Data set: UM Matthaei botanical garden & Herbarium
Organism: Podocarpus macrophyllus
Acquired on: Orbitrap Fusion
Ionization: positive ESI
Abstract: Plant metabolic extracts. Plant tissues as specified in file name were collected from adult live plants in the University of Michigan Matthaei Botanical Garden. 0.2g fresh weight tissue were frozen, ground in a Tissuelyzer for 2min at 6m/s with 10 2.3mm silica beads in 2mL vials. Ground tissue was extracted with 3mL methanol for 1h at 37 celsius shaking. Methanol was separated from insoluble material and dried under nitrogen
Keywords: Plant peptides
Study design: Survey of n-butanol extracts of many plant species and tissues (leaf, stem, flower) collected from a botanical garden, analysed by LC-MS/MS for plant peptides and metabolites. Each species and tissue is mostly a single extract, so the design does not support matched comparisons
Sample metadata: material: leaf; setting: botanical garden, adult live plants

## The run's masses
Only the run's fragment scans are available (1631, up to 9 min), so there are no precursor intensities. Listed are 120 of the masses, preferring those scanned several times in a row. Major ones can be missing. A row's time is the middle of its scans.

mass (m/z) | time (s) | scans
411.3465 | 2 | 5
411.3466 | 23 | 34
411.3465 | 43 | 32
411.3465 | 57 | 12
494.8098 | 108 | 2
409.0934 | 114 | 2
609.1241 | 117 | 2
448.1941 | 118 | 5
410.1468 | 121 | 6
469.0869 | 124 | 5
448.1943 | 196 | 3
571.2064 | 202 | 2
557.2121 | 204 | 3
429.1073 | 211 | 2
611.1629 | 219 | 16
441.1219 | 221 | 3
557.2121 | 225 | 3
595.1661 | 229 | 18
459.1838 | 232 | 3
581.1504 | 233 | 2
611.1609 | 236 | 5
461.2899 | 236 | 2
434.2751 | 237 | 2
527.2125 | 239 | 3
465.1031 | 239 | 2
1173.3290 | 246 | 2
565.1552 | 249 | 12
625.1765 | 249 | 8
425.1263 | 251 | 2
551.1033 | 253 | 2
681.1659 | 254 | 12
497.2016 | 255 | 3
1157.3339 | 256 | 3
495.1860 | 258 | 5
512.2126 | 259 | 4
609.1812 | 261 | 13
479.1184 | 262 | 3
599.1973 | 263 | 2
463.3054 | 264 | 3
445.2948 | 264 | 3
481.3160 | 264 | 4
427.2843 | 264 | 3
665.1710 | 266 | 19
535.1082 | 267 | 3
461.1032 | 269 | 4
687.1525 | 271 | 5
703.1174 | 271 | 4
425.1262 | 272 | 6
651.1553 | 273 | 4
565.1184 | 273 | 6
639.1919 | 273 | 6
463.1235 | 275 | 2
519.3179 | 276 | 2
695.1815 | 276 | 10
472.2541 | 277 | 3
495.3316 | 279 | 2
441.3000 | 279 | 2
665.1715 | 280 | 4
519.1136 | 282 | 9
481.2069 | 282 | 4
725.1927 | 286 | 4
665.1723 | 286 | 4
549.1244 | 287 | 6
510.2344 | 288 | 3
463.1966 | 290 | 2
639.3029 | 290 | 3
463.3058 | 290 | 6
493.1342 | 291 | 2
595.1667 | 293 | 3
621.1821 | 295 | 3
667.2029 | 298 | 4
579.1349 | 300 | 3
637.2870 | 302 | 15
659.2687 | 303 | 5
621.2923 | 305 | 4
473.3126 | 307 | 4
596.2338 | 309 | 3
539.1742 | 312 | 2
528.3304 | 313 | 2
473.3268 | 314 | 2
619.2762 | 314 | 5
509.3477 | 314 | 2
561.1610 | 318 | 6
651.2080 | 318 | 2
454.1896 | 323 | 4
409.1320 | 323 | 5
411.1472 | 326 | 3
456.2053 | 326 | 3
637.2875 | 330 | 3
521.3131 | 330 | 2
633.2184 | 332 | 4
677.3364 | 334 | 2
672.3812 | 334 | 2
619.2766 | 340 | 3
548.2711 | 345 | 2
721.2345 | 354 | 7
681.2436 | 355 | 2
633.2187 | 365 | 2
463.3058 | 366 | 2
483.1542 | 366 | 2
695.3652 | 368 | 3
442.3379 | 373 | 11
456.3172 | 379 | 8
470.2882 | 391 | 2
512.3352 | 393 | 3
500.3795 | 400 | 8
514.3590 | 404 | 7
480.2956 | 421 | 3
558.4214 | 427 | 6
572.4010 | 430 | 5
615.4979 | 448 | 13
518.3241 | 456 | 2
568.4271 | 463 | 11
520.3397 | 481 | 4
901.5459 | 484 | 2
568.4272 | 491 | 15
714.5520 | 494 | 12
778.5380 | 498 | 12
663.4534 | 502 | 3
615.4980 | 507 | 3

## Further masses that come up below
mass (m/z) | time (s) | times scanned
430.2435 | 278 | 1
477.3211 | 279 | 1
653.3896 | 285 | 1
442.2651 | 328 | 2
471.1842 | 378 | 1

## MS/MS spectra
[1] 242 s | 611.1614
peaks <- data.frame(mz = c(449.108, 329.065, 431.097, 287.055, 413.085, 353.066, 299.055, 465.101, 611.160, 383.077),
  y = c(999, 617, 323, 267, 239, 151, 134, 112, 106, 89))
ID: [M+H]+ of C27H30O16; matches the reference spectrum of O=c1cc(-c2ccc(O)c(O)c2)oc2c(C3OC(CO)C(O)C(O)C3OC3OC(CO)C(O)C(O)C3O)c(O)cc(O)c12. Stereochemistry is not determined.
Annotated peaks: m/z 287.055 C15H11O6+ | m/z 299.055 C16H11O6+ | m/z 329.065 C17H13O7+ | m/z 353.066 C19H13O7+ | m/z 383.077 C20H15O8+ | m/z 431.097 C21H19O10+ | m/z 449.108 C21H21O11+ | m/z 611.160 precursor

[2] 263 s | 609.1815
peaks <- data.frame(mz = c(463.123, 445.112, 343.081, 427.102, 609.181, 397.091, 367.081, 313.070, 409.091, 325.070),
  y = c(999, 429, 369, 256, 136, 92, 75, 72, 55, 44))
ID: [M+H]+ of C28H32O15; a weak lead is COc1cc(-c2cc(=O)c3c(O)c(C4OC(CO)C(O)C(O)C4OC4OC(C)C(O)C(O)C4O)c(O)cc3o2)ccc1O or something close to it. (p = 0.52).
Annotated peaks: m/z 313.070 C17H13O6+ | m/z 325.070 C18H13O6+ | m/z 343.081 C18H15O7+ | m/z 367.081 C20H15O7+ | m/z 397.091 C21H17O8+ | m/z 427.102 C22H19O9+ | m/z 445.112 C22H21O10+ | m/z 463.123 C22H23O11+ | m/z 609.181 precursor

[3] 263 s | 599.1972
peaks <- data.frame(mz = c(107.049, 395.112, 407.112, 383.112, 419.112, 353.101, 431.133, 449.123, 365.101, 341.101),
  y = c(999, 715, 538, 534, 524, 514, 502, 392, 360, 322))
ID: Likely Phloretin + C-Hex, C-Hex, O=C(CCc1ccc(O)cc1)c1c(O)c(C2OC(CO)C(O)C(O)C2O)c(O)c(C2OC(CO)C(O)C(O)C2O)c1O (C27H34O15, [M+H]+).

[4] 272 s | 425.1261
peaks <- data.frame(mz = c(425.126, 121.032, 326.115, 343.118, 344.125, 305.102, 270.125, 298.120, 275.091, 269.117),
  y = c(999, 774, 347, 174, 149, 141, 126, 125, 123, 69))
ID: [M+H]+ of C20H24O8S; a weak lead is C[S+]([O-])CC(C)(O)C1OC(=O)C=C2C3(C)C4OC4CC4(C)C(=O)OC(C43)C3OC231 or something close to it. (p = 0.52). Class: Naphthopyrans.
Annotated peaks: m/z 121.032 C4H9O2S+ | m/z 269.117 C17H17O3+ | m/z 270.125 C17H18O3+• | m/z 275.091 C15H15O5+ | m/z 298.120 C18H18O4+• | m/z 305.102 C16H17O6+ | m/z 326.115 C19H18O5+• | m/z 343.118 C19H19O6+ | m/z 344.125 C19H20O6+• | m/z 425.126 precursor

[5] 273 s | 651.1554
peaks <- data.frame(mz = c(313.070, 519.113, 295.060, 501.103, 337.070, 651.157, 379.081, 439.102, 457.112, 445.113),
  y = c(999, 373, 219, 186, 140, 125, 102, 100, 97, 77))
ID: [M+H]+ of C29H30O17; probably Vitexin 6''-O-malonyl 2''-O-xyloside, O=C(O)CC(=O)OCC1OC(c2c(O)cc(O)c3c(=O)cc(-c4ccc(O)cc4)oc23)C(OC2OCC(O)C(O)C2O)C(O)C1O or a near isomer. (p = 0.79).
Annotated peaks: m/z 295.060 C17H11O5+ | m/z 313.070 C17H13O6+ | m/z 337.070 C19H13O6+ | m/z 379.081 C21H15O7+ | m/z 439.102 C23H19O9+ | m/z 445.113 C22H21O10+ | m/z 457.112 C23H21O10+ | m/z 501.103 C24H21O12+ | m/z 519.113 C24H23O13+ | m/z 651.157 precursor

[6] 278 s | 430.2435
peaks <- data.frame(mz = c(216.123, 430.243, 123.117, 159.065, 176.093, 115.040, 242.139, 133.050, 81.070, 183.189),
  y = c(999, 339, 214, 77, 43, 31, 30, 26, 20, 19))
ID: Likely COC(=O)CCC(=O)OCCN1C(C)(C)CC(OC(=O)CCC(=O)OC)CC1(C)C (C21H35NO8, [M+H]+). (p = 0.76). Class: Carboxylic acids and derivatives.
Structure candidates for C21H35NO8 [M+H]+, most likely first: COC(=O)CCC(=O)OCCN1C(C)(C)CC(OC(=O)CCC(=O)OC)CC1(C)C: 0.76 | not listed: 0.24
Annotated peaks: m/z 123.117 C9H15+ | m/z 159.065 C7H11O4+ from *CCOC(=O)CCC(=O)OC | m/z 176.093 C7H14NO4+ | m/z 216.123 C10H18NO4+ | m/z 430.243 precursor

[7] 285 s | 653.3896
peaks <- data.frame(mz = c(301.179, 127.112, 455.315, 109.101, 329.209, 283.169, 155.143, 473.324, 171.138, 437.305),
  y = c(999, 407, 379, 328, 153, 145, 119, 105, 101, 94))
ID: [M+H-H2O]+ of C35H58O12; a weak lead is CCC(CC(O)C(C)(O)C1CCC2(O)C3=CC(=O)C4CC(O)C(O)CC4(C)C3CCC12C)C(C)(C)OC1OC(CO)C(O)C(O)C1O or something close to it. (p = 0.63). Class: Steroids and steroid derivatives.
Annotated peaks: m/z 109.101 C8H13+ | m/z 127.112 C8H15O+ | m/z 155.143 C10H19O+ | m/z 171.138 C10H19O2+ | m/z 283.169 C19H23O2+ | m/z 301.179 C19H25O3+ | m/z 455.315 C29H43O4+

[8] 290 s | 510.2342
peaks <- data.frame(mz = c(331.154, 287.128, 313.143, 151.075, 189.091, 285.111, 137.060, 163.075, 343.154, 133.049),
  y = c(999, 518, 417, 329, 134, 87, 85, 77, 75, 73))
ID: [M+NH4]+ of C25H32O10; a weak lead is COc1cc(C2Oc3c(OC)cc(CCCO)cc3C2COC2OCC(O)C(O)C2O)ccc1O or something close to it. (p = 0.52). Class: 2-arylbenzofuran flavonoids.
Structure candidates for C25H32O10 [M+NH4]+, most likely first: COc1cc(C2Oc3c(OC)cc(CCCO)cc3C2COC2OCC(O)C(O)C2O)ccc1O: 0.09 | COc1cc(C2Oc3c(OC)cc(CCCO)cc3C2COC2OC(CO)C(O)C2O)ccc1O: 0.03 | not listed: 0.88
Annotated peaks: m/z 133.049 C5H9O4+ | m/z 137.060 C8H9O2+ | m/z 151.075 C9H11O2+ | m/z 163.075 C10H11O2+ | m/z 189.091 C12H13O2+ | m/z 287.128 C17H19O4+ | m/z 313.143 C19H21O4+ | m/z 331.154 C19H23O5+ | m/z 343.154 C20H23O5+

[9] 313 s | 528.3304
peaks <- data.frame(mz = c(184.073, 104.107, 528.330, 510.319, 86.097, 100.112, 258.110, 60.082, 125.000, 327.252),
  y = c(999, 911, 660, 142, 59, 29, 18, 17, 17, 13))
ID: A weak lead: LPC 16:0;O2, C24H50NO9P, [M+H]+. (p = 0.87).
Annotated peaks: m/z 86.097 C5H12N+ | m/z 104.107 C5H14NO+ | m/z 184.073 C5H15NO4P+ | m/z 510.319 C24H49NO8P+ (H2O lost) | m/z 528.330 precursor

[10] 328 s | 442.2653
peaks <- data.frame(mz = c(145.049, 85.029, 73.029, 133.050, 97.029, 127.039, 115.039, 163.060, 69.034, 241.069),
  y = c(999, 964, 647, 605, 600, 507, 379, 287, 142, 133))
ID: Neutral formula C19H36O10 ([M+NH4]+); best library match 2-octoxy-6-[[(2S,3R,4S,5R)-3,4,5-trihydroxyoxan-2-yl]oxymethyl]oxane-3,4,5-triol, SMILES CCCCCCCCOC1OC(COC2OCC(O)C(O)C2O)C(O)C(O)C1O. No standard was run, so an isomer is possible. (Lipids and lipid-like molecules > Fatty Acyls).
Annotated peaks: m/z 69.034 C4H5O+ | m/z 73.029 C3H5O2+ | m/z 85.029 C4H5O2+ | m/z 97.029 C5H5O2+ | m/z 115.039 C5H7O3+ | m/z 127.039 C6H7O3+ | m/z 133.050 C5H9O4+ | m/z 145.049 C6H9O4+ | m/z 163.060 C6H11O5+

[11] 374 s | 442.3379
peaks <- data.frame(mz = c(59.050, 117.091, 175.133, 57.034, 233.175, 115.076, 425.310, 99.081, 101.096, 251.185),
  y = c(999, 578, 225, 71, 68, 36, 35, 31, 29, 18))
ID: Likely PPG (7), CC(O)COC(C)COC(C)COC(C)COC(C)COC(C)COC(C)CO (C21H44O8, [M+NH4]+). (p = 0.86). Class: Organooxygen compounds.
Structure candidates for C21H44O8 [M+NH4]+, most likely first: PPG (7), CC(O)COC(C)COC(C)COC(C)COC(C)COC(C)COC(C)CO: 0.86 | CC(O)COCC(C)OCC(C)OCC(C)OCC(C)OCC(C)OCC(C)O: 0.03 | not listed: 0.11
Annotated peaks: m/z 57.034 C3H5O+ | m/z 59.050 C3H7O+ | m/z 117.091 C6H13O2+ | m/z 175.133 C9H19O3+ | m/z 233.175 C12H25O4+

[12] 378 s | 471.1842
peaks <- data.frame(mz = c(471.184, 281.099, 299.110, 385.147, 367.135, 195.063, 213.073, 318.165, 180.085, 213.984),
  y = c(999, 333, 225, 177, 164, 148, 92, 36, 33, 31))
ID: Likely CC(O)CC(=O)OC(C)CC(=O)OC(C)CC(=O)OC(C)CC(=O)OC(C)CC(=O)O (C20H32O11, [M+Na]+). (p = 0.78).
Structure candidates for C20H32O11 [M+Na]+, most likely first: CC(O)CC(=O)OC(C)CC(=O)OC(C)CC(=O)OC(C)CC(=O)OC(C)CC(=O)O: 0.78 | not listed: 0.22
Annotated peaks: m/z 195.063 C8H12NaO4+ | m/z 213.073 C8H14NaO5+ | m/z 281.099 C12H18NaO6+ | m/z 299.110 C12H20NaO7+ | m/z 385.147 C16H26NaO9+ (C4H6O2 lost) | m/z 471.184 precursor

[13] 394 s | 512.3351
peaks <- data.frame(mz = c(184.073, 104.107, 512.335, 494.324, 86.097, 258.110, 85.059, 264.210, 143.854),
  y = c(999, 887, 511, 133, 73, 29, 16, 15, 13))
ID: A weak lead: LPC 16:0;O, C24H50NO8P, [M+H]+. (p = 0.99).
Annotated peaks: m/z 86.097 C5H12N+ | m/z 104.107 C5H14NO+ | m/z 184.073 C5H15NO4P+ | m/z 494.324 C24H49NO7P+ (H2O lost) | m/z 512.335 precursor

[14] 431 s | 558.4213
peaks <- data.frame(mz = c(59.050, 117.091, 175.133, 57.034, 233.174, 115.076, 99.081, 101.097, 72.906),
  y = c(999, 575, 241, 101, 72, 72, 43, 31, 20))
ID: [M+NH4]+ of C27H56O10: PPG (9), CC(O)COC(C)COC(C)COC(C)COC(C)COC(C)COC(C)COC(C)COC(C)CO. (p = 0.97). Class: Organooxygen compounds.
Structure candidates for C27H56O10 [M+NH4]+, most likely first: PPG (9), CC(O)COC(C)COC(C)COC(C)COC(C)COC(C)COC(C)COC(C)COC(C)CO: 0.97 | not listed: 0.03
Annotated peaks: m/z 57.034 C3H5O+ | m/z 59.050 C3H7O+ | m/z 99.081 C6H11O+ | m/z 115.076 C6H11O2+ | m/z 117.091 C6H13O2+ | m/z 175.133 C9H19O3+ | m/z 233.174 C12H25O4+

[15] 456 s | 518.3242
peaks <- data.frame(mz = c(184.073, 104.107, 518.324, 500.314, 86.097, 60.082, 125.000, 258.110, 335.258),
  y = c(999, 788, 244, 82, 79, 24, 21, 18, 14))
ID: Lipid: LPC 18:3 (C26H48NO7P, [M+H]+).
Annotated peaks: m/z 86.097 C5H12N+ | m/z 104.107 C5H14NO+ | m/z 184.073 C5H15NO4P+ | m/z 500.314 C26H47NO6P+ (H2O lost) | m/z 518.324 precursor

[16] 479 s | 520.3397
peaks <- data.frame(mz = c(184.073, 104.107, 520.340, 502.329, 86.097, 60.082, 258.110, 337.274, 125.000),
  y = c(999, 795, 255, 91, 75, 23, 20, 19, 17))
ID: lysophosphatidylcholine; LPC 18:2; C26H50NO7P; [M+H]+.
Annotated peaks: m/z 86.097 C5H12N+ | m/z 104.107 C5H14NO+ | m/z 184.073 C5H15NO4P+ | m/z 502.329 C26H49NO6P+ (H2O lost) | m/z 520.340 precursor

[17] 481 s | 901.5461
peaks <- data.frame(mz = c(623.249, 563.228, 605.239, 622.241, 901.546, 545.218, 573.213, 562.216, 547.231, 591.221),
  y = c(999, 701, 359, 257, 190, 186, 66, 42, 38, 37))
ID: [M+H]+ of C55H72N4O7; a weak lead is C=CC1=C(C)C2=NC1=CC1=NC(=C(CC)C1=CO)C=c1[nH]c3c(c1C)C(=O)C(O)(C(=O)OC)C=3C1=NC(=C2)C(C)C1CCC(=O)OCC=C(C)CCCC(C)CCCC(C)CCCC(C)C or something close to it. (p = 0.50).
Annotated peaks: m/z 545.218 C33H29N4O4+ | m/z 563.228 C33H31N4O5+ | m/z 573.213 C34H29N4O5+ | m/z 605.239 C35H33N4O6+ | m/z 623.249 C35H35N4O7+ | m/z 901.546 precursor

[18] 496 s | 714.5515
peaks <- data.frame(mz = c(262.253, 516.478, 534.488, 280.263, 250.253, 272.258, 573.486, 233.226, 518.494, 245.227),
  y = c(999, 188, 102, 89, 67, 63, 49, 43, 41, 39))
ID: A weak lead: HexCer 34:2;O3, C40H75NO9, [M+H]+. (p = 0.63).
Annotated peaks: m/z 233.226 C17H29+ | m/z 250.253 C17H32N+ | m/z 262.253 C18H32N+ | m/z 272.258 C16H34NO2+ | m/z 280.263 C18H34NO+ | m/z 516.478 C34H62NO2+ | m/z 518.494 C34H64NO2+ | m/z 534.488 C34H64NO3+

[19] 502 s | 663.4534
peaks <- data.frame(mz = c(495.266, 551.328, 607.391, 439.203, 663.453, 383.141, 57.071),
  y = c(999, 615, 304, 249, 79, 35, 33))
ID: Level 2: Tris(2,4-di-tert-butylphenyl)phosphate | C42H63O4P | [M+H]+ | CC(C)(C)c1ccc(OP(=O)(Oc2ccc(C(C)(C)C)cc2C(C)(C)C)Oc2ccc(C(C)(C)C)cc2C(C)(C)C)c(C(C)(C)C)c1. Belongs to Organic acids and derivatives / Organic phosphoric acids and derivatives.
Annotated peaks: m/z 383.141 C22H24O4P+ | m/z 439.203 C26H32O4P+ | m/z 495.266 C30H40O4P+ | m/z 551.328 C34H48O4P+ | m/z 607.391 C38H56O4P+ (C4H8 lost) | m/z 663.453 precursor

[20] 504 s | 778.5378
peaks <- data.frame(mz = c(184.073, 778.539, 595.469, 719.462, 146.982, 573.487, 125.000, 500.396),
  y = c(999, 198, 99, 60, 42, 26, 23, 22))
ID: [M+H]+ of PC 36:6, C44H76NO8P. (p = 0.98).
Annotated peaks: m/z 184.073 C5H15NO4P+ | m/z 595.469 C32H68O7P+ | m/z 778.539 precursor

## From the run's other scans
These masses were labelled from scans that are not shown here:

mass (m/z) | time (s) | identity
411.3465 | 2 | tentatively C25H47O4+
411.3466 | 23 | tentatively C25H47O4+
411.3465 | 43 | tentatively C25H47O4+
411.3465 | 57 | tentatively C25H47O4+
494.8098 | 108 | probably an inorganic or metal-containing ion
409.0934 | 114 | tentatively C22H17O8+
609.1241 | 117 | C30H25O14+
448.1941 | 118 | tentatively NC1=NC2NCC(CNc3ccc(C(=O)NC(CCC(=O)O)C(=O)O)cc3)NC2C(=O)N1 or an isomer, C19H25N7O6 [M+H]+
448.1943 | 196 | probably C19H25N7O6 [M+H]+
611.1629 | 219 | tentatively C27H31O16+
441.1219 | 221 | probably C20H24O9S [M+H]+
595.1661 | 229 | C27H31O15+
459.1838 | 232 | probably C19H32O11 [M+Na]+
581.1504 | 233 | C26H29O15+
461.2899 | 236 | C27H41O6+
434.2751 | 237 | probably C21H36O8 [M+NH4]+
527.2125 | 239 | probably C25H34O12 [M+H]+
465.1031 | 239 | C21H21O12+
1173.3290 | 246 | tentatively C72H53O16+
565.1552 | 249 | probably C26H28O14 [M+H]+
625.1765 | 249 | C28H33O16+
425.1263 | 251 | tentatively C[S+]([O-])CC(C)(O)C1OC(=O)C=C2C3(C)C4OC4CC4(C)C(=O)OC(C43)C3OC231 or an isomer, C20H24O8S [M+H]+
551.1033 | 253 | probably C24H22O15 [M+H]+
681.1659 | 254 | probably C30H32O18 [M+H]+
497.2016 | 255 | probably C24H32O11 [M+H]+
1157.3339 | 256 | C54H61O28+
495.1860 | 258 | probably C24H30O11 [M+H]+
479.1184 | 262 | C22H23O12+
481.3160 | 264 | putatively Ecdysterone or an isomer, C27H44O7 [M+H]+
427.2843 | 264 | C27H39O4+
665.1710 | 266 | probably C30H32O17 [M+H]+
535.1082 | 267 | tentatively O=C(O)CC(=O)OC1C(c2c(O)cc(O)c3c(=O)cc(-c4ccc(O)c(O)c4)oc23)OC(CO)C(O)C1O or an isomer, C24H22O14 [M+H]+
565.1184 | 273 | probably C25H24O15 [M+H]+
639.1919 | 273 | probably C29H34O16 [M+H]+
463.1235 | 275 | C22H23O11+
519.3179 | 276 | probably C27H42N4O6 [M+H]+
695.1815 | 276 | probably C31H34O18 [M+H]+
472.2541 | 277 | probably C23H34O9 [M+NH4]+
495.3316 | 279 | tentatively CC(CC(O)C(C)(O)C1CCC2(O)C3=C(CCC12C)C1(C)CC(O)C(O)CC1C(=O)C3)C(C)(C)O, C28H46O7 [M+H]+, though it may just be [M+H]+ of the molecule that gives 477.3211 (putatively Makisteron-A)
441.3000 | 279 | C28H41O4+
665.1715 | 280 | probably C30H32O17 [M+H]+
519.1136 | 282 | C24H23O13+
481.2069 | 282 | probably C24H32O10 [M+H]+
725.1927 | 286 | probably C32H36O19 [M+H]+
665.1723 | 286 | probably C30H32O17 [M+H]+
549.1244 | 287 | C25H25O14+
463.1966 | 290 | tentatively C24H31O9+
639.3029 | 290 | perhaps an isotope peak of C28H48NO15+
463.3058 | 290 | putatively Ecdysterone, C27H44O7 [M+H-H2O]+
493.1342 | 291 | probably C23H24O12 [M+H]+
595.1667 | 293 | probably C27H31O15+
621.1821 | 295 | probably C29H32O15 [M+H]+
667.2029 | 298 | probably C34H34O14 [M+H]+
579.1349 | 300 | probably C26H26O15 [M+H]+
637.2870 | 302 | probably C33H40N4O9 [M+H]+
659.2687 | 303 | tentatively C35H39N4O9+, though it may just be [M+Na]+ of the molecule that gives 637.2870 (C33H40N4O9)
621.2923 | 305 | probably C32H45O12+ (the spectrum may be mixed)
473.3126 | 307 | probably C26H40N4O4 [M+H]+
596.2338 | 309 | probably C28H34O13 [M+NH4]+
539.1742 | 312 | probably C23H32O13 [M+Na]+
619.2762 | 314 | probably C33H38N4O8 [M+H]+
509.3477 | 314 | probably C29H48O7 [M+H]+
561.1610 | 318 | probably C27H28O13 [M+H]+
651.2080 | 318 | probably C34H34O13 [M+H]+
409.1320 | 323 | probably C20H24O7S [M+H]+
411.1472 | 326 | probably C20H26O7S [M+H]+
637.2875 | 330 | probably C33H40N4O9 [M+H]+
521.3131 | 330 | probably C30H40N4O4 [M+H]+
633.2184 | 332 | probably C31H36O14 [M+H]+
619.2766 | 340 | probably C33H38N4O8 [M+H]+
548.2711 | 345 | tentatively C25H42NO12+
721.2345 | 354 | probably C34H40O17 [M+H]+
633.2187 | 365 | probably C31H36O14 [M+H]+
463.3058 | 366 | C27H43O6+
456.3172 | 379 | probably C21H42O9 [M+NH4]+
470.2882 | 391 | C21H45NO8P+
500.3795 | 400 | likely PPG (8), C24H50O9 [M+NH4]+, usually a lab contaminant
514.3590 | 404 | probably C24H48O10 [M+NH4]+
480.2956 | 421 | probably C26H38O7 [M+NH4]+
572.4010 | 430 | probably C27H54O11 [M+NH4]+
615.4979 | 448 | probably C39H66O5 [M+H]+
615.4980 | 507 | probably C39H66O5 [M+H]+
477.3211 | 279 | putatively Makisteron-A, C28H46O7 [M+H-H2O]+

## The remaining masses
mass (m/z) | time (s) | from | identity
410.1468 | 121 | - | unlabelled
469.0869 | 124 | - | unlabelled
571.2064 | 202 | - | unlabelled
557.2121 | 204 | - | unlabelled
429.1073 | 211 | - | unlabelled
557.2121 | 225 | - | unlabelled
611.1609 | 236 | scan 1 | putatively O=c1cc(-c2ccc(O)c(O)c2)oc2c(C3OC(CO)C(O)C(O)C3OC3OC(CO)C(O)C(O)C3O)c(O)cc(O)c12 or an isomer, C27H30O16 [M+H]+
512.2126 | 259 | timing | probably [M+NH4]+ of the molecule that gives 495.1860 (C24H30O11)
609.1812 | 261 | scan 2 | tentatively COc1cc(-c2cc(=O)c3c(O)c(C4OC(CO)C(O)C(O)C4OC4OC(C)C(O)C(O)C4O)c(O)cc3o2)ccc1O or an isomer, C28H32O15 [M+H]+
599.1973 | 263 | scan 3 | likely Phloretin + C-Hex, C-Hex, C27H34O15 [M+H]+
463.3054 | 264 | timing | probably [M+H-H2O]+ of the molecule that gives 481.3160 (putatively Ecdysterone or an isomer)
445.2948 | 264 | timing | probably [M+H-2H2O]+ of the molecule that gives 481.3160 (putatively Ecdysterone or an isomer)
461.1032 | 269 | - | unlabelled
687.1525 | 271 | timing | probably [M+Na]+ of the molecule that gives 665.1710 (C30H32O17)
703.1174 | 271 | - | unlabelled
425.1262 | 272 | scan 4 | tentatively C[S+]([O-])CC(C)(O)C1OC(=O)C=C2C3(C)C4OC4CC4(C)C(=O)OC(C43)C3OC231 or an isomer, C20H24O8S [M+H]+
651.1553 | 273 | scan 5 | likely Vitexin 6''-O-malonyl 2''-O-xyloside or an isomer, C29H30O17 [M+H]+
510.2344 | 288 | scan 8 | tentatively COc1cc(C2Oc3c(OC)cc(CCCO)cc3C2COC2OCC(O)C(O)C2O)ccc1O or an isomer, C25H32O10 [M+NH4]+
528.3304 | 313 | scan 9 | tentatively LPC 16:0;O2, C24H50NO9P [M+H]+
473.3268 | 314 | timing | probably [M+H-2H2O]+ of the molecule that gives 509.3477 (C29H48O7)
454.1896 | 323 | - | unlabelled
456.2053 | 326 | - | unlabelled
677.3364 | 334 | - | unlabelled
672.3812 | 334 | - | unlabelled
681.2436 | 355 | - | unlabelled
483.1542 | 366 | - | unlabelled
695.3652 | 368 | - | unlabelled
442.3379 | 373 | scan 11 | likely PPG (7), C21H44O8 [M+NH4]+, usually a lab contaminant
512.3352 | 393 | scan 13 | tentatively LPC 16:0;O, C24H50NO8P [M+H]+
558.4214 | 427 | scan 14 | PPG (9), C27H56O10 [M+NH4]+, usually a lab contaminant
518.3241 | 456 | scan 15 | LPC 18:3, C26H48NO7P [M+H]+
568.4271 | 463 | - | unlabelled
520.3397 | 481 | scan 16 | LPC 18:2, C26H50NO7P [M+H]+
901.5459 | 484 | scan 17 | tentatively C=CC1=C(C)C2=NC1=CC1=NC(=C(CC)C1=CO)C=c1[nH]c3c(c1C)C(=O)C(O)(C(=O)OC)C=3C1=NC(=C2)C(C)C1CCC(=O)OCC=C(C)CCCC(C)CCCC(C)CCCC(C)C or an isomer, C55H72N4O7 [M+H]+
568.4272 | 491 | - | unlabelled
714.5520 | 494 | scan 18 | tentatively HexCer 34:2;O3, C40H75NO9 [M+H]+
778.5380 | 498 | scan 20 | PC 36:6, C44H76NO8P [M+H]+
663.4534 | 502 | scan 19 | putatively Tris(2,4-di-tert-butylphenyl)phosphate, C42H63O4P [M+H]+, usually a lab contaminant
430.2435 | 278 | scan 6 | likely COC(=O)CCC(=O)OCCN1C(C)(C)CC(OC(=O)CCC(=O)OC)CC1(C)C, C21H35NO8 [M+H]+, usually a lab contaminant
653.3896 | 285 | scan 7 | tentatively CCC(CC(O)C(C)(O)C1CCC2(O)C3=CC(=O)C4CC(O)C(O)CC4(C)C3CCC12C)C(C)(C)OC1OC(CO)C(O)C(O)C1O or an isomer, C35H58O12 [M+H-H2O]+
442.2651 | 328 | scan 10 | putatively 2-octoxy-6-[[(2S,3R,4S,5R)-3,4,5-trihydroxyoxan-2-yl]oxymethyl]oxane-3,4,5-triol or an isomer, C19H36O10 [M+NH4]+
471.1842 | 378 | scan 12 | likely CC(O)CC(=O)OC(C)CC(=O)OC(C)CC(=O)OC(C)CC(=O)OC(C)CC(=O)O, C20H32O11 [M+Na]+

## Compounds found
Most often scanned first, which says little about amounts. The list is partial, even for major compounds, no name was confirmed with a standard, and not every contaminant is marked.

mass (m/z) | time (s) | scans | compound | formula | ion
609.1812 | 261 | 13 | tentatively COc1cc(-c2cc(=O)c3c(O)c(C4OC(CO)C(O)C(O)C4OC4OC(C)C(O)C(O)C4O)c(O)cc3o2)ccc1O or an isomer | C28H32O15 | [M+H]+
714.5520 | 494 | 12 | tentatively HexCer 34:2;O3 | C40H75NO9 | [M+H]+
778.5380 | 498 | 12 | PC 36:6 | C44H76NO8P | [M+H]+
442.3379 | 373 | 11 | likely PPG (7), usually a lab contaminant | C21H44O8 | [M+NH4]+
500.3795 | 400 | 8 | likely PPG (8), usually a lab contaminant | C24H50O9 | [M+NH4]+
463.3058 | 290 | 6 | putatively Ecdysterone | C27H44O7 | [M+H-H2O]+
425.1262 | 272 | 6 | tentatively C[S+]([O-])CC(C)(O)C1OC(=O)C=C2C3(C)C4OC4CC4(C)C(=O)OC(C43)C3OC231 or an isomer | C20H24O8S | [M+H]+
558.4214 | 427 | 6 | PPG (9), usually a lab contaminant | C27H56O10 | [M+NH4]+
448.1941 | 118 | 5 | tentatively NC1=NC2NCC(CNc3ccc(C(=O)NC(CCC(=O)O)C(=O)O)cc3)NC2C(=O)N1 or an isomer | C19H25N7O6 | [M+H]+
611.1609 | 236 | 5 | putatively O=c1cc(-c2ccc(O)c(O)c2)oc2c(C3OC(CO)C(O)C(O)C3OC3OC(CO)C(O)C(O)C3O)c(O)cc(O)c12 or an isomer | C27H30O16 | [M+H]+
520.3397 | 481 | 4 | LPC 18:2 | C26H50NO7P | [M+H]+
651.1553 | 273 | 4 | likely Vitexin 6''-O-malonyl 2''-O-xyloside or an isomer | C29H30O17 | [M+H]+
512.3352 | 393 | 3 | tentatively LPC 16:0;O | C24H50NO8P | [M+H]+
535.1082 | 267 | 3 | tentatively O=C(O)CC(=O)OC1C(c2c(O)cc(O)c3c(=O)cc(-c4ccc(O)c(O)c4)oc23)OC(CO)C(O)C1O or an isomer | C24H22O14 | [M+H]+
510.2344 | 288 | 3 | tentatively COc1cc(C2Oc3c(OC)cc(CCCO)cc3C2COC2OCC(O)C(O)C2O)ccc1O or an isomer | C25H32O10 | [M+NH4]+
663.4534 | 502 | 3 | putatively Tris(2,4-di-tert-butylphenyl)phosphate, usually a lab contaminant | C42H63O4P | [M+H]+
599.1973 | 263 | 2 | likely Phloretin + C-Hex, C-Hex | C27H34O15 | [M+H]+
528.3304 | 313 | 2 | tentatively LPC 16:0;O2 | C24H50NO9P | [M+H]+
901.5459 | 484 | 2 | tentatively C=CC1=C(C)C2=NC1=CC1=NC(=C(CC)C1=CO)C=c1[nH]c3c(c1C)C(=O)C(O)(C(=O)OC)C=3C1=NC(=C2)C(C)C1CCC(=O)OCC=C(C)CCCC(C)CCCC(C)CCCC(C)C or an isomer | C55H72N4O7 | [M+H]+
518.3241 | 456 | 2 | LPC 18:3 | C26H48NO7P | [M+H]+
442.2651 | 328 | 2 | putatively 2-octoxy-6-[[(2S,3R,4S,5R)-3,4,5-trihydroxyoxan-2-yl]oxymethyl]oxane-3,4,5-triol or an isomer | C19H36O10 | [M+NH4]+
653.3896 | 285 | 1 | tentatively CCC(CC(O)C(C)(O)C1CCC2(O)C3=CC(=O)C4CC(O)C(O)CC4(C)C3CCC12C)C(C)(C)OC1OC(CO)C(O)C(O)C1O or an isomer | C35H58O12 | [M+H-H2O]+
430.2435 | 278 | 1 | likely COC(=O)CCC(=O)OCCN1C(C)(C)CC(OC(=O)CCC(=O)OC)CC1(C)C, usually a lab contaminant | C21H35NO8 | [M+H]+
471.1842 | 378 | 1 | likely CC(O)CC(=O)OC(C)CC(=O)OC(C)CC(=O)OC(C)CC(=O)OC(C)CC(=O)O | C20H32O11 | [M+Na]+
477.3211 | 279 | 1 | putatively Makisteron-A | C28H46O7 | [M+H-H2O]+